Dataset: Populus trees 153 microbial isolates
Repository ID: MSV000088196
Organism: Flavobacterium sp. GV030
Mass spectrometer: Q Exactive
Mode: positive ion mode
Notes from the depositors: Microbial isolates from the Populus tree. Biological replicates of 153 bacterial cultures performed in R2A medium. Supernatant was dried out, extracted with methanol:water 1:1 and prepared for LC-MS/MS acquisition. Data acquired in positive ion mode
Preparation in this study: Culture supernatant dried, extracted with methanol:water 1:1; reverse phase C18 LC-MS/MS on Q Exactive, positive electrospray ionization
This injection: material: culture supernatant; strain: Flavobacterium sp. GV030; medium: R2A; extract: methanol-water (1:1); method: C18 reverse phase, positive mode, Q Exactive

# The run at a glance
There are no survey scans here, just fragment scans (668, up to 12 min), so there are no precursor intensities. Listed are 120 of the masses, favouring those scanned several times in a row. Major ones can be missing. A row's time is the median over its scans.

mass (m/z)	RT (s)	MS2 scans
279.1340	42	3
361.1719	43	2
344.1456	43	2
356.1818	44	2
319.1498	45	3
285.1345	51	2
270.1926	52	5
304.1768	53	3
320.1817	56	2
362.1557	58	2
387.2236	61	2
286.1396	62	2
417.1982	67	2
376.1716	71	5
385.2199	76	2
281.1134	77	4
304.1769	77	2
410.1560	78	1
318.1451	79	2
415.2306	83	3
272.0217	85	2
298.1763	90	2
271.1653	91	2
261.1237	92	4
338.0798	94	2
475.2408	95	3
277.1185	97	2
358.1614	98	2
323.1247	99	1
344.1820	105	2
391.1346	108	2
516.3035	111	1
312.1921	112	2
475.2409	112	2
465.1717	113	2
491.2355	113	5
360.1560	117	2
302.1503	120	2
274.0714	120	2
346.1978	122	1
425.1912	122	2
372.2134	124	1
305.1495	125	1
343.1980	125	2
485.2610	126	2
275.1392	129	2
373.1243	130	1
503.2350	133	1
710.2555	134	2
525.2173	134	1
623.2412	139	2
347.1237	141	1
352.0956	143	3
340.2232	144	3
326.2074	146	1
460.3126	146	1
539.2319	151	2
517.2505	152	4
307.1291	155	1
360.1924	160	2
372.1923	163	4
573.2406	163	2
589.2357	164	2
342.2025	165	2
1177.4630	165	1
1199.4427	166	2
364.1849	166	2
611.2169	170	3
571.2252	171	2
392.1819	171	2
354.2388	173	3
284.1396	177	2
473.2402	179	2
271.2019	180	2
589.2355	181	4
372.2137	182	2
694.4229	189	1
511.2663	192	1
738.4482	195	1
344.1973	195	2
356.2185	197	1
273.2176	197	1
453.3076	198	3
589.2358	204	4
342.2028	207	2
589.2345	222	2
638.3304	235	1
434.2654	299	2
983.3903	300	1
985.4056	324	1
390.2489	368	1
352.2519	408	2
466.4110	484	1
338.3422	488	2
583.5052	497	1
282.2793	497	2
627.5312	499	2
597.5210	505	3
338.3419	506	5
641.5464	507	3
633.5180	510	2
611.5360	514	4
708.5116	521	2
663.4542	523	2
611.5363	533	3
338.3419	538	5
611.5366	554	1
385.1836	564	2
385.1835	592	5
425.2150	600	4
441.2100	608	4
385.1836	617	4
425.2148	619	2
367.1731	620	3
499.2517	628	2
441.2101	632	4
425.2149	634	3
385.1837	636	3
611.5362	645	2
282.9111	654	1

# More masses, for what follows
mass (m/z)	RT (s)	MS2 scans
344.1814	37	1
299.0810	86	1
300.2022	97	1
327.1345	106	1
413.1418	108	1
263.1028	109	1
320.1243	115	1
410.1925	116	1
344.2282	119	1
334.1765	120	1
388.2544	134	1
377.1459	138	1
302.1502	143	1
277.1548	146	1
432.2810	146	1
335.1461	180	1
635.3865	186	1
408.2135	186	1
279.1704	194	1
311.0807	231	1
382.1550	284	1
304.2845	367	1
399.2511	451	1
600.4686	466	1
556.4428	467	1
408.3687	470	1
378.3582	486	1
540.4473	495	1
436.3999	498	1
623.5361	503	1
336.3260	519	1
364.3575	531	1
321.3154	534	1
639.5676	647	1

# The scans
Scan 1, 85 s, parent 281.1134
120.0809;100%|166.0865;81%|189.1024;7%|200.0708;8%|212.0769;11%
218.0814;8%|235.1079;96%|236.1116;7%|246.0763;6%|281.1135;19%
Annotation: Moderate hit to Asp-Phe, NC(CC(=O)O)C(=O)NC(Cc1ccccc1)C(=O)O; C13H16N2O5 as [M+H]+. The formula is firmer than the structure.
Peak formulas, by exact mass: 120.0809 = C8H10N+ | 166.0865 = C9H12NO2+ | 200.0708 = C12H10NO2+ | 235.1079 = C12H15N2O3+ | 246.0763 = C13H12NO4+ | 281.1135 = precursor

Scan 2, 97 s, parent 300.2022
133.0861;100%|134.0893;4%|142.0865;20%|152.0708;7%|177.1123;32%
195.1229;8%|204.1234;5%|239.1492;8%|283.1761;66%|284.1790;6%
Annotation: [M+NH4]+ of C12H26O7: Hexaethylene glycol, OCCOCCOCCOCCOCCOCCO.
Candidates for C12H26O7 [M+NH4]+, with the chance of each: Hexaethylene glycol, OCCOCCOCCOCCOCCOCCO (0.95) | not listed (0.05)
Peak formulas, by exact mass: 133.0861 = C6H13O3+ (*CCOCCOCCO) | 152.0708 = C8H10NO2+ | 195.1229 = C8H19O5+ (*OCCOCCOCCOCCO) | 204.1234 = C9H18NO4+ | 239.1492 = C10H23O6+ (*OCCOCCOCCOCCOCCO) | 283.1761 = C12H27O7+

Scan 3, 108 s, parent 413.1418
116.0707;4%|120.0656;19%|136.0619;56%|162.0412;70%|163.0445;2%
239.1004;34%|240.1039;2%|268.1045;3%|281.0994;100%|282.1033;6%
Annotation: C15H20N6O8, [M+H]+: N6-Threonylcarbamoyladenosine or an isomer (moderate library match). CC(O)C(NC(=O)Nc1ncnc2c1ncn2C1OC(CO)C(O)C1O)C(=O)O.
Peak formulas, by exact mass: 120.0656 = C4H10NO3+ | 136.0619 = C5H6N5+ | 162.0412 = C6H4N5O+ | 268.1045 = C10H14N5O4+ | 281.0994 = C10H13N6O4+

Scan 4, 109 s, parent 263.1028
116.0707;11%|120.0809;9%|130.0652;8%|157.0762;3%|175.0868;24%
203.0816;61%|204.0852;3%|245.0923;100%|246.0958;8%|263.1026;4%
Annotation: [M+H]+ of C13H14N2O4; a weak lead is O=C(O)CC1NC(=O)C(Cc2ccccc2)NC1=O or something close to it. Class: Carboxylic acids and derivatives.
Peak formulas, by exact mass: 116.0707 = C5H10NO2+ | 120.0809 = C8H10N+ | 130.0652 = C9H8N+ | 175.0868 = C10H11N2O+ | 203.0816 = C11H11N2O2+ | 245.0923 = C13H13N2O3+ | 263.1026 = precursor

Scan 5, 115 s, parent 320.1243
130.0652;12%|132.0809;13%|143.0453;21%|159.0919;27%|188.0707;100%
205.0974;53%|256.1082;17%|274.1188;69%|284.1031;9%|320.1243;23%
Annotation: [M+H]+ of C15H17N3O5; a weak lead is NC(CC(=O)NC(Cc1c[nH]c2ccccc12)C(=O)O)C(=O)O or something close to it. Class: Carboxylic acids and derivatives.
Candidates for C15H17N3O5 [M+H]+, with the chance of each: NC(CC(=O)NC(Cc1c[nH]c2ccccc12)C(=O)O)C(=O)O (0.40) | aspartyltryptophan, NC(CC(=O)O)C(=O)NC(Cc1c[nH]c2ccccc12)C(=O)O (0.21) | not listed (0.39)
Peak formulas, by exact mass: 130.0652 = C9H8N+ | 132.0809 = C9H10N+ | 143.0453 = C5H7N2O3+ | 159.0919 = C10H11N2+ | 188.0707 = C11H10NO2+ | 205.0974 = C11H13N2O2+ | 256.1082 = C14H14N3O2+ | 274.1188 = C14H16N3O3+ | 284.1031 = C15H14N3O3+ | 320.1243 = precursor

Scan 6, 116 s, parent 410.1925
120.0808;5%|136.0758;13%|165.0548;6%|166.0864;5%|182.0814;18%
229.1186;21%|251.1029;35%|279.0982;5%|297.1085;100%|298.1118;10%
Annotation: [M+H]+ of C19H27N3O7; a weak lead is Ile-Asp-Tyr, CCC(C)C(N)C(=O)NC(CC(=O)O)C(=O)NC(Cc1ccc(O)cc1)C(=O)O or something close to it.
Peak formulas, by exact mass: 120.0808 = C8H10N+ | 136.0758 = C8H10NO+ | 165.0548 = C9H9O3+ | 166.0864 = C9H12NO2+ | 182.0814 = C9H12NO3+ | 229.1186 = C10H17N2O4+ | 251.1029 = C12H15N2O4+ | 279.0982 = C13H15N2O5+ | 297.1085 = C13H17N2O6+

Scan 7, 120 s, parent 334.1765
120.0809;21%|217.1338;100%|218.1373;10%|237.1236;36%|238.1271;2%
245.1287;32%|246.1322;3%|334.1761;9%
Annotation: [M+H]+ of C17H23N3O4; a weak lead is Pro-Phe-Ala, CC(NC(=O)C(Cc1ccccc1)NC(=O)C1CCCN1)C(=O)O or something close to it.
Candidates for C17H23N3O4 [M+H]+, with the chance of each: Pro-Phe-Ala, CC(NC(=O)C(Cc1ccccc1)NC(=O)C1CCCN1)C(=O)O (0.39) | not listed (0.61)
Peak formulas, by exact mass: 120.0809 = C8H10N+ | 217.1338 = C13H17N2O+ | 237.1236 = C12H17N2O3+ | 245.1287 = C14H17N2O2+ | 334.1761 = precursor

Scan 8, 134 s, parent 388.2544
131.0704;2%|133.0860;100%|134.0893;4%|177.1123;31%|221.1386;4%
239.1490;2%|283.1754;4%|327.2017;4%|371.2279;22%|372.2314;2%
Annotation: [M+NH4]+ of C16H34O9: Octaethylene glycol, OCCOCCOCCOCCOCCOCCOCCOCCO.
Candidates for C16H34O9 [M+NH4]+, with the chance of each: Octaethylene glycol, OCCOCCOCCOCCOCCOCCOCCOCCO (0.92) | not listed (0.08)
Peak formulas, by exact mass: 133.0860 = C6H13O3+ (*CCOCCOCCO) | 177.1123 = C8H17O4+ (*CCOCCOCCOCCO) | 283.1754 = C12H27O7+ (*OCCOCCOCCOCCOCCOCCO) | 327.2017 = C14H31O8+ (*OCCOCCOCCOCCOCCOCCOCCO) | 371.2279 = C16H35O9+

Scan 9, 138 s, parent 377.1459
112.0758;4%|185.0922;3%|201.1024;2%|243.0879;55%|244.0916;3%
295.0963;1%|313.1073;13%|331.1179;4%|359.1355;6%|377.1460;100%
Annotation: Likely Riboflavin, Cc1cc2nc3c(=O)[nH]c(=O)nc-3n(CC(O)C(O)C(O)CO)c2cc1C (C17H20N4O6, [M+H]+). Class: Pteridines and derivatives.
Candidates for C17H20N4O6 [M+H]+, with the chance of each: Riboflavin, Cc1cc2nc3c(=O)[nH]c(=O)nc-3n(CC(O)C(O)C(O)CO)c2cc1C (0.87) | not listed (0.13)
Peak formulas, by exact mass: 112.0758 = C6H10NO+ | 185.0922 = C8H13N2O3+ | 201.1024 = C12H13N2O+ | 243.0879 = C12H11N4O2+ (*n1c2nc(=O)[nH]c(=O)c-2nc2cc(C)c(C)cc21) | 359.1355 = C17H19N4O5+ | 377.1460 = precursor

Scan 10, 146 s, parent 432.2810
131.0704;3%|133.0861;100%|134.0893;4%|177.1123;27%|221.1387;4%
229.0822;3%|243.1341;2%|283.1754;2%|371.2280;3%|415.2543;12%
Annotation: [M+NH4]+ of C18H38O10: Nonaethylene glycol, OCCOCCOCCOCCOCCOCCOCCOCCOCCO. Class: Organooxygen compounds.
Candidates for C18H38O10 [M+NH4]+, with the chance of each: Nonaethylene glycol, OCCOCCOCCOCCOCCOCCOCCOCCOCCO (0.92) | not listed (0.08)
Peak formulas, by exact mass: 133.0861 = C6H13O3+ (*CCOCCOCCO) | 177.1123 = C8H17O4+ (*CCOCCOCCOCCO) | 415.2543 = C18H39O10+

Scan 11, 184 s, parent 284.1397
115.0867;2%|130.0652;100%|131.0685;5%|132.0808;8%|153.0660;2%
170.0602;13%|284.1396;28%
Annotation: cyclo(L-Trp-L-Pro), C16H17N3O2, [M+H]+, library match (level 2). SMILES O=C1NC(Cc2c[nH]c3ccccc23)C(=O)N2CCCC12.
Peak formulas, by exact mass: 115.0867 = C5H11N2O+ | 130.0652 = C9H8N+ indolylmethyl (quinolinium) | 132.0808 = C9H10N+ (*Cc1c[nH]c2ccccc12) | 153.0660 = C7H9N2O2+ (*C1NC(=O)C2CCCN2C1=O) | 170.0602 = C11H8NO+ | 284.1396 = precursor

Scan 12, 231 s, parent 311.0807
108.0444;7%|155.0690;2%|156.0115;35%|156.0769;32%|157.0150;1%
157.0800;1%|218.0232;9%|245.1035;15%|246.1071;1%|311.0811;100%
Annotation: Level 2: Sulfadimethoxine | C12H14N4O4S | [M+H]+ | COc1cc(NS(=O)(=O)c2ccc(N)cc2)nc(OC)n1.
Peak formulas, by exact mass: 108.0444 = C6H6NO+ | 156.0115 = C6H6NO2S+ (*S(=O)(=O)c1ccc(N)cc1) | 156.0769 = C6H10N3O2+ (*Nc1cc(OC)nc(OC)n1) | 218.0232 = C6H8N3O4S+ (*S(=O)(=O)Nc1cc(OC)nc(OC)n1) | 245.1035 = C12H13N4O2+ | 311.0811 = precursor

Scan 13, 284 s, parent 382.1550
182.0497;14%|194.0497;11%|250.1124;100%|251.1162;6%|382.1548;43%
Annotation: Likely CSc1nc(NCC=C(C)C)c2ncn(C3OC(CO)C(O)C3O)c2n1 (C16H23N5O4S, [M+H]+). Class: Purine nucleosides.
Candidates for C16H23N5O4S [M+H]+, with the chance of each: CSc1nc(NCC=C(C)C)c2ncn(C3OC(CO)C(O)C3O)c2n1 (0.74) | not listed (0.26)
Peak formulas, by exact mass: 182.0497 = C6H8N5S+ | 194.0497 = C7H8N5S+ | 250.1124 = C11H16N5S+ (*n1cnc2c(NCC=C(C)C)nc(SC)nc21) | 382.1548 = precursor

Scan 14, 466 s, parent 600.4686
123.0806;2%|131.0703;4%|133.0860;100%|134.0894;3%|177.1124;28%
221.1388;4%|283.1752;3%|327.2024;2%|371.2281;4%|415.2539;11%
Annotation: [M+NH4]+ of C30H62O10; probably Polidocanol, CCCCCCCCCCCCOCCOCCOCCOCCOCCOCCOCCOCCOCCO or a near isomer. Class: Organooxygen compounds.
Peak formulas, by exact mass: 131.0703 = C6H11O3+ | 133.0860 = C6H13O3+ | 177.1124 = C8H17O4+ | 221.1388 = C10H21O5+ | 415.2539 = C18H39O10+

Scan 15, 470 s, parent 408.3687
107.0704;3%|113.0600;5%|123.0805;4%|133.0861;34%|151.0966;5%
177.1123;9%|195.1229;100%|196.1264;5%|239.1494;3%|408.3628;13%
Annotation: [M+NH4]+ of C22H46O5; a weak lead is 2-[2-[2-(2-tetradecoxyethoxy)ethoxy]ethoxy]ethanol, CCCCCCCCCCCCCCOCCOCCOCCOCCO or something close to it.
Peak formulas, by exact mass: 113.0600 = C6H9O2+ | 123.0805 = C8H11O+ | 151.0966 = C6H15O4+ | 195.1229 = C8H19O5+

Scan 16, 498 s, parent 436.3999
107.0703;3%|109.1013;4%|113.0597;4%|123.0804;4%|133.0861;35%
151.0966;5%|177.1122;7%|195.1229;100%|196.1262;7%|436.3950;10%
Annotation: [M+NH4]+ of C24H50O5; a weak lead is 2-[2-[2-(2-hexadecoxyethoxy)ethoxy]ethoxy]ethanol, CCCCCCCCCCCCCCCCOCCOCCOCCOCCO or something close to it.
Peak formulas, by exact mass: 109.1013 = C8H13+ | 123.0804 = C8H11O+ | 151.0966 = C6H15O4+ | 195.1229 = C8H19O5+ | 436.3950 = precursor

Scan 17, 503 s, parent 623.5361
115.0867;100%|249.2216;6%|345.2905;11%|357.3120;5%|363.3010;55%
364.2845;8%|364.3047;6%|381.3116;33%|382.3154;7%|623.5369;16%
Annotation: [M+H]+ of C37H70N2O5; a weak lead is CCCCCCCCCC=CCCCCCCCC(=O)OC(CCCCCC)CCCCCC(=O)NC(CCCN)C(=O)O or something close to it. Class: Carboxylic acids and derivatives.
Peak formulas, by exact mass: 115.0867 = C5H11N2O+ | 249.2216 = C17H29O+ | 357.3120 = C20H41N2O3+ | 363.3010 = C22H39N2O2+ | 364.2845 = C22H38NO3+ | 381.3116 = C22H41N2O3+ | 623.5369 = precursor

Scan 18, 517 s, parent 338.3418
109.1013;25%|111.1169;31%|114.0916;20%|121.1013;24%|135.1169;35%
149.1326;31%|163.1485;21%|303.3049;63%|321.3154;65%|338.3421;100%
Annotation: Level 3: C22H43NO | [M+H]+ | FA 22:1 amide or isomer.
Peak formulas, by exact mass: 109.1013 = C8H13+ | 111.1169 = C8H15+ | 114.0916 = C6H12NO+ | 121.1013 = C9H13+ | 135.1169 = C10H15+ | 149.1326 = C11H17+ | 163.1485 = C12H19+ | 303.3049 = C22H39+ | 321.3154 = C22H41O+ | 338.3421 = precursor

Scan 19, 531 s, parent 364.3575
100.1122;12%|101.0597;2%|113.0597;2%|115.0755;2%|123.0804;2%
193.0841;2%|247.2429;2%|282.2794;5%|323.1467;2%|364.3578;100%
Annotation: A weak lead: FA 18:1 amide of cyclohexylamine, C24H45NO, [M+H]+.
Peak formulas, by exact mass: 100.1122 = C6H14N+ | 123.0804 = C8H11O+ | 247.2429 = C18H31+ | 282.2794 = C18H36NO+ | 364.3578 = precursor

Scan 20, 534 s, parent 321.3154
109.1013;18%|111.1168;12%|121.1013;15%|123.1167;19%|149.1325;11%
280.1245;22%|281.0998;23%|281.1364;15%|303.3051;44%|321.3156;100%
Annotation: A weak lead: FA 22:1, C22H42O2, [M+H-H2O]+.
Peak formulas, by exact mass: 109.1013 = C8H13+ | 111.1168 = C8H15+ | 121.1013 = C9H13+ | 123.1167 = C9H15+ | 149.1325 = C11H17+ | 303.3051 = C22H39+ | 321.3156 = precursor

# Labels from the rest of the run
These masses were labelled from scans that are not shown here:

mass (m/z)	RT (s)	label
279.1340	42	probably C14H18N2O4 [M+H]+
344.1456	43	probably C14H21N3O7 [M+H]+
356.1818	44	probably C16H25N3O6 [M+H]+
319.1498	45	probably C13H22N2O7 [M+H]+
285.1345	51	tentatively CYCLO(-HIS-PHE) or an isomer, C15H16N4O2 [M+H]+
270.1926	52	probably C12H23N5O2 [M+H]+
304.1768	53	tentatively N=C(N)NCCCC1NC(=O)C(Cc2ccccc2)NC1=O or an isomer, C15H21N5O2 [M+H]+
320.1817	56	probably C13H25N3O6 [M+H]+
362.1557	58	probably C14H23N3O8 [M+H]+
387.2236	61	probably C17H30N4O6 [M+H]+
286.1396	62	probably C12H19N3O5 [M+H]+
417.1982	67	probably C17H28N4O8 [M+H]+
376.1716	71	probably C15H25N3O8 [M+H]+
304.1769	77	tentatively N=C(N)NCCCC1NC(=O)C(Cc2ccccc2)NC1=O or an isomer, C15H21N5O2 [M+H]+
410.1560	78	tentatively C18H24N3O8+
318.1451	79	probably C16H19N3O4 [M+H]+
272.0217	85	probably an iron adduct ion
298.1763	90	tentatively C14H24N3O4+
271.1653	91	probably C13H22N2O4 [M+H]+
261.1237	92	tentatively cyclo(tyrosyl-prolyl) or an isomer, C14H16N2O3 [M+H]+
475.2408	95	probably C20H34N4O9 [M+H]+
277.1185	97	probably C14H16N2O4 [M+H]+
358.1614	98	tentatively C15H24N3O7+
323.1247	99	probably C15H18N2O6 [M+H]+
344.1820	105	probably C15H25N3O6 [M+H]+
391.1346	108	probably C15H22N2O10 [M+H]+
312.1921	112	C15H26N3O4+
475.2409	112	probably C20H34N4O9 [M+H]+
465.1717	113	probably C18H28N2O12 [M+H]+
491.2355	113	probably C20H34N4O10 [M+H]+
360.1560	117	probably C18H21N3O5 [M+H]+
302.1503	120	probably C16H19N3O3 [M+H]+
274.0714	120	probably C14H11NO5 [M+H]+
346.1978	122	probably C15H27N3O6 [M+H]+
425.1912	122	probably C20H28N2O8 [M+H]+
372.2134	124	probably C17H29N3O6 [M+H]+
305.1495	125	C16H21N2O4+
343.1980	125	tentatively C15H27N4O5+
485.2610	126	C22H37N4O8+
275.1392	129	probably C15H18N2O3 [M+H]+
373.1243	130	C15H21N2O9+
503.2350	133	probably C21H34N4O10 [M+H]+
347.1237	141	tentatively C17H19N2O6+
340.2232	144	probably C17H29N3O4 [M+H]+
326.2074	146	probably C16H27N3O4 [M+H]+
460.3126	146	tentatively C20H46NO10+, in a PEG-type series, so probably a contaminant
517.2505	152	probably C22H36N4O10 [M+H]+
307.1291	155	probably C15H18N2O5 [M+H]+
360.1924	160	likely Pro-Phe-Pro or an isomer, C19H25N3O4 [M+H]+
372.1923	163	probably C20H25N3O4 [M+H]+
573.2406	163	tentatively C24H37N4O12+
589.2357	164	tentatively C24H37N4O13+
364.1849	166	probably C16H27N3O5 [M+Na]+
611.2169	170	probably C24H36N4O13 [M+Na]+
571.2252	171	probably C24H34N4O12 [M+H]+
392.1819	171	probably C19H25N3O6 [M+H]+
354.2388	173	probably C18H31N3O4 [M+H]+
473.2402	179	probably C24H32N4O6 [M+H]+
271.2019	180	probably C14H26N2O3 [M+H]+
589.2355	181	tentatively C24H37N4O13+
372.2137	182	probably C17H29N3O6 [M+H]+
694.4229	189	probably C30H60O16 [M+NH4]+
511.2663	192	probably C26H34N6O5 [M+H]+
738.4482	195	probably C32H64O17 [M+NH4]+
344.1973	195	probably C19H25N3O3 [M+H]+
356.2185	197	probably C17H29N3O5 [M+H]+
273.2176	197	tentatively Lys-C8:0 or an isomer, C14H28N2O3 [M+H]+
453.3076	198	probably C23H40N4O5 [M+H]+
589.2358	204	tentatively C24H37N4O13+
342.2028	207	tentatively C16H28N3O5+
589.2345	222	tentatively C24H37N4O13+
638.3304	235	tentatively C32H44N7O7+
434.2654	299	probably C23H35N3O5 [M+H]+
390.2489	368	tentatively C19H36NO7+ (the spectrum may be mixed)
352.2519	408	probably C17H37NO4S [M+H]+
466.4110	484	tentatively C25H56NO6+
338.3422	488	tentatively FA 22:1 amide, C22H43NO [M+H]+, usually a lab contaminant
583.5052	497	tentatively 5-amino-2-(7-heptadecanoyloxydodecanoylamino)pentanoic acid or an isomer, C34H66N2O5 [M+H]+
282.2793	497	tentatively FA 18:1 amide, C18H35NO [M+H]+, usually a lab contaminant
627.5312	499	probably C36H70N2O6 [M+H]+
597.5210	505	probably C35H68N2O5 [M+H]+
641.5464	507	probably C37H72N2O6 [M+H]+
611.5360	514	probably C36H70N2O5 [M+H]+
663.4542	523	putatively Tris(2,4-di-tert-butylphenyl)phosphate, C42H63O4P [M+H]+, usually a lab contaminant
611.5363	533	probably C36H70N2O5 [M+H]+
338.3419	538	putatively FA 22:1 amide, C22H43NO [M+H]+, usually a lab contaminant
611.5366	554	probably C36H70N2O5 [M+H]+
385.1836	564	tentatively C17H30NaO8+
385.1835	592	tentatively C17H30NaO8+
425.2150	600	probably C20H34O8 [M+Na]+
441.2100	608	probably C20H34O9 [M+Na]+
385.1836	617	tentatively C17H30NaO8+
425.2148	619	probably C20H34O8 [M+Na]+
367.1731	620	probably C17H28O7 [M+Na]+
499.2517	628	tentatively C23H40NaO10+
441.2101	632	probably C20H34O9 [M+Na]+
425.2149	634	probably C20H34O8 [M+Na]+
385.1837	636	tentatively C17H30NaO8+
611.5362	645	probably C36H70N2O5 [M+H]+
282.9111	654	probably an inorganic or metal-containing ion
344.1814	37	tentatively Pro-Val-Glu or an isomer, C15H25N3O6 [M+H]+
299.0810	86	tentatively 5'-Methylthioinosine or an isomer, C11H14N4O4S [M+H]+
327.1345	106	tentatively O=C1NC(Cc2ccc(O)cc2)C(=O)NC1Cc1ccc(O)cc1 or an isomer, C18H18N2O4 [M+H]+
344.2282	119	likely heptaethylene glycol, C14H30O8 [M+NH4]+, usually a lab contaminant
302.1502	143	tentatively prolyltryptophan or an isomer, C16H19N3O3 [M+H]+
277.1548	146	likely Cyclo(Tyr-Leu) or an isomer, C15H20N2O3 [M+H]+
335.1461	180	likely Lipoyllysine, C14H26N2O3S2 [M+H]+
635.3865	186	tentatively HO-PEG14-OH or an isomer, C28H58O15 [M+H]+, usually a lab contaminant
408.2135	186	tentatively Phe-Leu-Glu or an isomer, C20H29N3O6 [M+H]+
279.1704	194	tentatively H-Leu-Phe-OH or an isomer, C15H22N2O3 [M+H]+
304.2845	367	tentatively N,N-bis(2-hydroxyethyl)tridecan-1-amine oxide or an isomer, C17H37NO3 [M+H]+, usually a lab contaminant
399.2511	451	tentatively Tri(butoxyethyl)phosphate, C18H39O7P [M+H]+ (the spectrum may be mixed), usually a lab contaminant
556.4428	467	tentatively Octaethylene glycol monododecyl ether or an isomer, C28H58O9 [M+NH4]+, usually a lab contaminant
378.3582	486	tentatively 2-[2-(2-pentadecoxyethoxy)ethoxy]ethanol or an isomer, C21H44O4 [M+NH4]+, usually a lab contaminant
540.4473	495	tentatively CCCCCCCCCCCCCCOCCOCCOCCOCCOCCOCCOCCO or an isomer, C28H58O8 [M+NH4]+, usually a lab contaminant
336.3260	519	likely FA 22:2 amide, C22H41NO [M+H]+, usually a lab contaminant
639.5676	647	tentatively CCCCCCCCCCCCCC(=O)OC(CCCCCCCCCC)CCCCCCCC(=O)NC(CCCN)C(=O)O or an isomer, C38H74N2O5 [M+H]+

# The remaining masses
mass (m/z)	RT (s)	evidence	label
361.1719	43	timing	probably [M+NH4]+ of the molecule that gives 344.1456 (C14H21N3O7)
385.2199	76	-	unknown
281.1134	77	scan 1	tentatively Asp-Phe or an isomer, C13H16N2O5 [M+H]+
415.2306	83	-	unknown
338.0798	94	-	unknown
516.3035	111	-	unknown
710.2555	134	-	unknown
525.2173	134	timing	probably [M+Na]+ of the molecule that gives 503.2350 (C21H34N4O10)
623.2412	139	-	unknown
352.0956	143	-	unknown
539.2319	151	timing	probably [M+Na]+ of the molecule that gives 517.2505 (C22H36N4O10)
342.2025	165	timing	probably [M+H]+ of the molecule that gives 364.1849 (C16H27N3O5)
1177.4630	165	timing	probably [2M+H]+ of the molecule that gives 611.2169 (C24H36N4O13)
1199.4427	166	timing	probably [2M+Na]+ of the molecule that gives 611.2169 (C24H36N4O13)
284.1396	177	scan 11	putatively cyclo(L-Trp-L-Pro), C16H17N3O2 [M+H]+
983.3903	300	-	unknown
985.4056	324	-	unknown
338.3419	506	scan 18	tentatively FA 22:1 amide or an isomer, C22H43NO [M+H]+, usually a lab contaminant
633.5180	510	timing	probably [M+Na]+ of the molecule that gives 611.5360 (C36H70N2O5)
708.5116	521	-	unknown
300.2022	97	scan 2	Hexaethylene glycol, C12H26O7 [M+NH4]+, usually a lab contaminant
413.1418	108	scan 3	tentatively N6-Threonylcarbamoyladenosine or an isomer, C15H20N6O8 [M+H]+
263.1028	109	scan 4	tentatively O=C(O)CC1NC(=O)C(Cc2ccccc2)NC1=O or an isomer, C13H14N2O4 [M+H]+
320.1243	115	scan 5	tentatively NC(CC(=O)NC(Cc1c[nH]c2ccccc12)C(=O)O)C(=O)O or an isomer, C15H17N3O5 [M+H]+
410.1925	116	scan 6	tentatively Ile-Asp-Tyr or an isomer, C19H27N3O7 [M+H]+
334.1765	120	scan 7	tentatively Pro-Phe-Ala or an isomer, C17H23N3O4 [M+H]+
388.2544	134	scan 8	Octaethylene glycol, C16H34O9 [M+NH4]+, usually a lab contaminant
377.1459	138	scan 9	likely Riboflavin, C17H20N4O6 [M+H]+
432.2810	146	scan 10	Nonaethylene glycol, C18H38O10 [M+NH4]+, usually a lab contaminant
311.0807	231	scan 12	putatively Sulfadimethoxine, C12H14N4O4S [M+H]+, often an added standard
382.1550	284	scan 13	likely CSc1nc(NCC=C(C)C)c2ncn(C3OC(CO)C(O)C3O)c2n1, C16H23N5O4S [M+H]+
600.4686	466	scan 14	likely Polidocanol or an isomer, C30H62O10 [M+NH4]+, usually a lab contaminant
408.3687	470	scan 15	tentatively 2-[2-[2-(2-tetradecoxyethoxy)ethoxy]ethoxy]ethanol or an isomer, C22H46O5 [M+NH4]+, usually a lab contaminant
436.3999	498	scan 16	tentatively 2-[2-[2-(2-hexadecoxyethoxy)ethoxy]ethoxy]ethanol or an isomer, C24H50O5 [M+NH4]+, usually a lab contaminant
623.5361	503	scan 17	tentatively CCCCCCCCCC=CCCCCCCCC(=O)OC(CCCCCC)CCCCCC(=O)NC(CCCN)C(=O)O or an isomer, C37H70N2O5 [M+H]+
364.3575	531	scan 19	tentatively FA 18:1 amide of cyclohexylamine, C24H45NO [M+H]+, usually a lab contaminant
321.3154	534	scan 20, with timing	tentatively FA 22:1, C22H42O2 [M+H-H2O]+, though it may just be [M+H-NH3]+ of the molecule that gives 338.3419 (putatively FA 22:1 amide), usually a lab contaminant

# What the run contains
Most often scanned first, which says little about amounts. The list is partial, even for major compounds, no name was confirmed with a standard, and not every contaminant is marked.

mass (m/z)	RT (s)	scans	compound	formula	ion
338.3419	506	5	tentatively FA 22:1 amide or an isomer, usually a lab contaminant	C22H43NO	[M+H]+
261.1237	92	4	tentatively cyclo(tyrosyl-prolyl) or an isomer	C14H16N2O3	[M+H]+
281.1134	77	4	tentatively Asp-Phe or an isomer	C13H16N2O5	[M+H]+
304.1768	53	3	tentatively N=C(N)NCCCC1NC(=O)C(Cc2ccccc2)NC1=O or an isomer	C15H21N5O2	[M+H]+
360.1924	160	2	likely Pro-Phe-Pro or an isomer	C19H25N3O4	[M+H]+
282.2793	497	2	tentatively FA 18:1 amide, usually a lab contaminant	C18H35NO	[M+H]+
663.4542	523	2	putatively Tris(2,4-di-tert-butylphenyl)phosphate, usually a lab contaminant	C42H63O4P	[M+H]+
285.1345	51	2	tentatively CYCLO(-HIS-PHE) or an isomer	C15H16N4O2	[M+H]+
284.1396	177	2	putatively cyclo(L-Trp-L-Pro)	C16H17N3O2	[M+H]+
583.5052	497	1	tentatively 5-amino-2-(7-heptadecanoyloxydodecanoylamino)pentanoic acid or an isomer	C34H66N2O5	[M+H]+
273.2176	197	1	tentatively Lys-C8:0 or an isomer	C14H28N2O3	[M+H]+
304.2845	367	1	tentatively N,N-bis(2-hydroxyethyl)tridecan-1-amine oxide or an isomer, usually a lab contaminant	C17H37NO3	[M+H]+
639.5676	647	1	tentatively CCCCCCCCCCCCCC(=O)OC(CCCCCCCCCC)CCCCCCCC(=O)NC(CCCN)C(=O)O or an isomer	C38H74N2O5	[M+H]+
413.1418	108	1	tentatively N6-Threonylcarbamoyladenosine or an isomer	C15H20N6O8	[M+H]+
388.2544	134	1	Octaethylene glycol, usually a lab contaminant	C16H34O9	[M+NH4]+
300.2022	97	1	Hexaethylene glycol, usually a lab contaminant	C12H26O7	[M+NH4]+
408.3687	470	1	tentatively 2-[2-[2-(2-tetradecoxyethoxy)ethoxy]ethoxy]ethanol or an isomer, usually a lab contaminant	C22H46O5	[M+NH4]+
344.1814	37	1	tentatively Pro-Val-Glu or an isomer	C15H25N3O6	[M+H]+
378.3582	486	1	tentatively 2-[2-(2-pentadecoxyethoxy)ethoxy]ethanol or an isomer, usually a lab contaminant	C21H44O4	[M+NH4]+
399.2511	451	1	tentatively Tri(butoxyethyl)phosphate (the spectrum may be mixed), usually a lab contaminant	C18H39O7P	[M+H]+
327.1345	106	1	tentatively O=C1NC(Cc2ccc(O)cc2)C(=O)NC1Cc1ccc(O)cc1 or an isomer	C18H18N2O4	[M+H]+
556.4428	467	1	tentatively Octaethylene glycol monododecyl ether or an isomer, usually a lab contaminant	C28H58O9	[M+NH4]+
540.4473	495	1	tentatively CCCCCCCCCCCCCCOCCOCCOCCOCCOCCOCCOCCO or an isomer, usually a lab contaminant	C28H58O8	[M+NH4]+
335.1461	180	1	likely Lipoyllysine	C14H26N2O3S2	[M+H]+
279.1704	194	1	tentatively H-Leu-Phe-OH or an isomer	C15H22N2O3	[M+H]+
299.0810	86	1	tentatively 5'-Methylthioinosine or an isomer	C11H14N4O4S	[M+H]+
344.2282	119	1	likely heptaethylene glycol, usually a lab contaminant	C14H30O8	[M+NH4]+
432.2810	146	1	Nonaethylene glycol, usually a lab contaminant	C18H38O10	[M+NH4]+
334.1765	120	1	tentatively Pro-Phe-Ala or an isomer	C17H23N3O4	[M+H]+
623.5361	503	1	tentatively CCCCCCCCCC=CCCCCCCCC(=O)OC(CCCCCC)CCCCCC(=O)NC(CCCN)C(=O)O or an isomer	C37H70N2O5	[M+H]+
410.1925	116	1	tentatively Ile-Asp-Tyr or an isomer	C19H27N3O7	[M+H]+
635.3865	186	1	tentatively HO-PEG14-OH or an isomer, usually a lab contaminant	C28H58O15	[M+H]+
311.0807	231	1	putatively Sulfadimethoxine, often an added standard	C12H14N4O4S	[M+H]+
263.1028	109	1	tentatively O=C(O)CC1NC(=O)C(Cc2ccccc2)NC1=O or an isomer	C13H14N2O4	[M+H]+
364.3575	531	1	tentatively FA 18:1 amide of cyclohexylamine, usually a lab contaminant	C24H45NO	[M+H]+
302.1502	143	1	tentatively prolyltryptophan or an isomer	C16H19N3O3	[M+H]+
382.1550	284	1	likely CSc1nc(NCC=C(C)C)c2ncn(C3OC(CO)C(O)C3O)c2n1	C16H23N5O4S	[M+H]+
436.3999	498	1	tentatively 2-[2-[2-(2-hexadecoxyethoxy)ethoxy]ethoxy]ethanol or an isomer, usually a lab contaminant	C24H50O5	[M+NH4]+
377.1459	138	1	likely Riboflavin	C17H20N4O6	[M+H]+
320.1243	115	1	tentatively NC(CC(=O)NC(Cc1c[nH]c2ccccc12)C(=O)O)C(=O)O or an isomer	C15H17N3O5	[M+H]+
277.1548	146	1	likely Cyclo(Tyr-Leu) or an isomer	C15H20N2O3	[M+H]+
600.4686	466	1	likely Polidocanol or an isomer, usually a lab contaminant	C30H62O10	[M+NH4]+
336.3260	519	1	likely FA 22:2 amide, usually a lab contaminant	C22H41NO	[M+H]+
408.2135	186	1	tentatively Phe-Leu-Glu or an isomer	C20H29N3O6	[M+H]+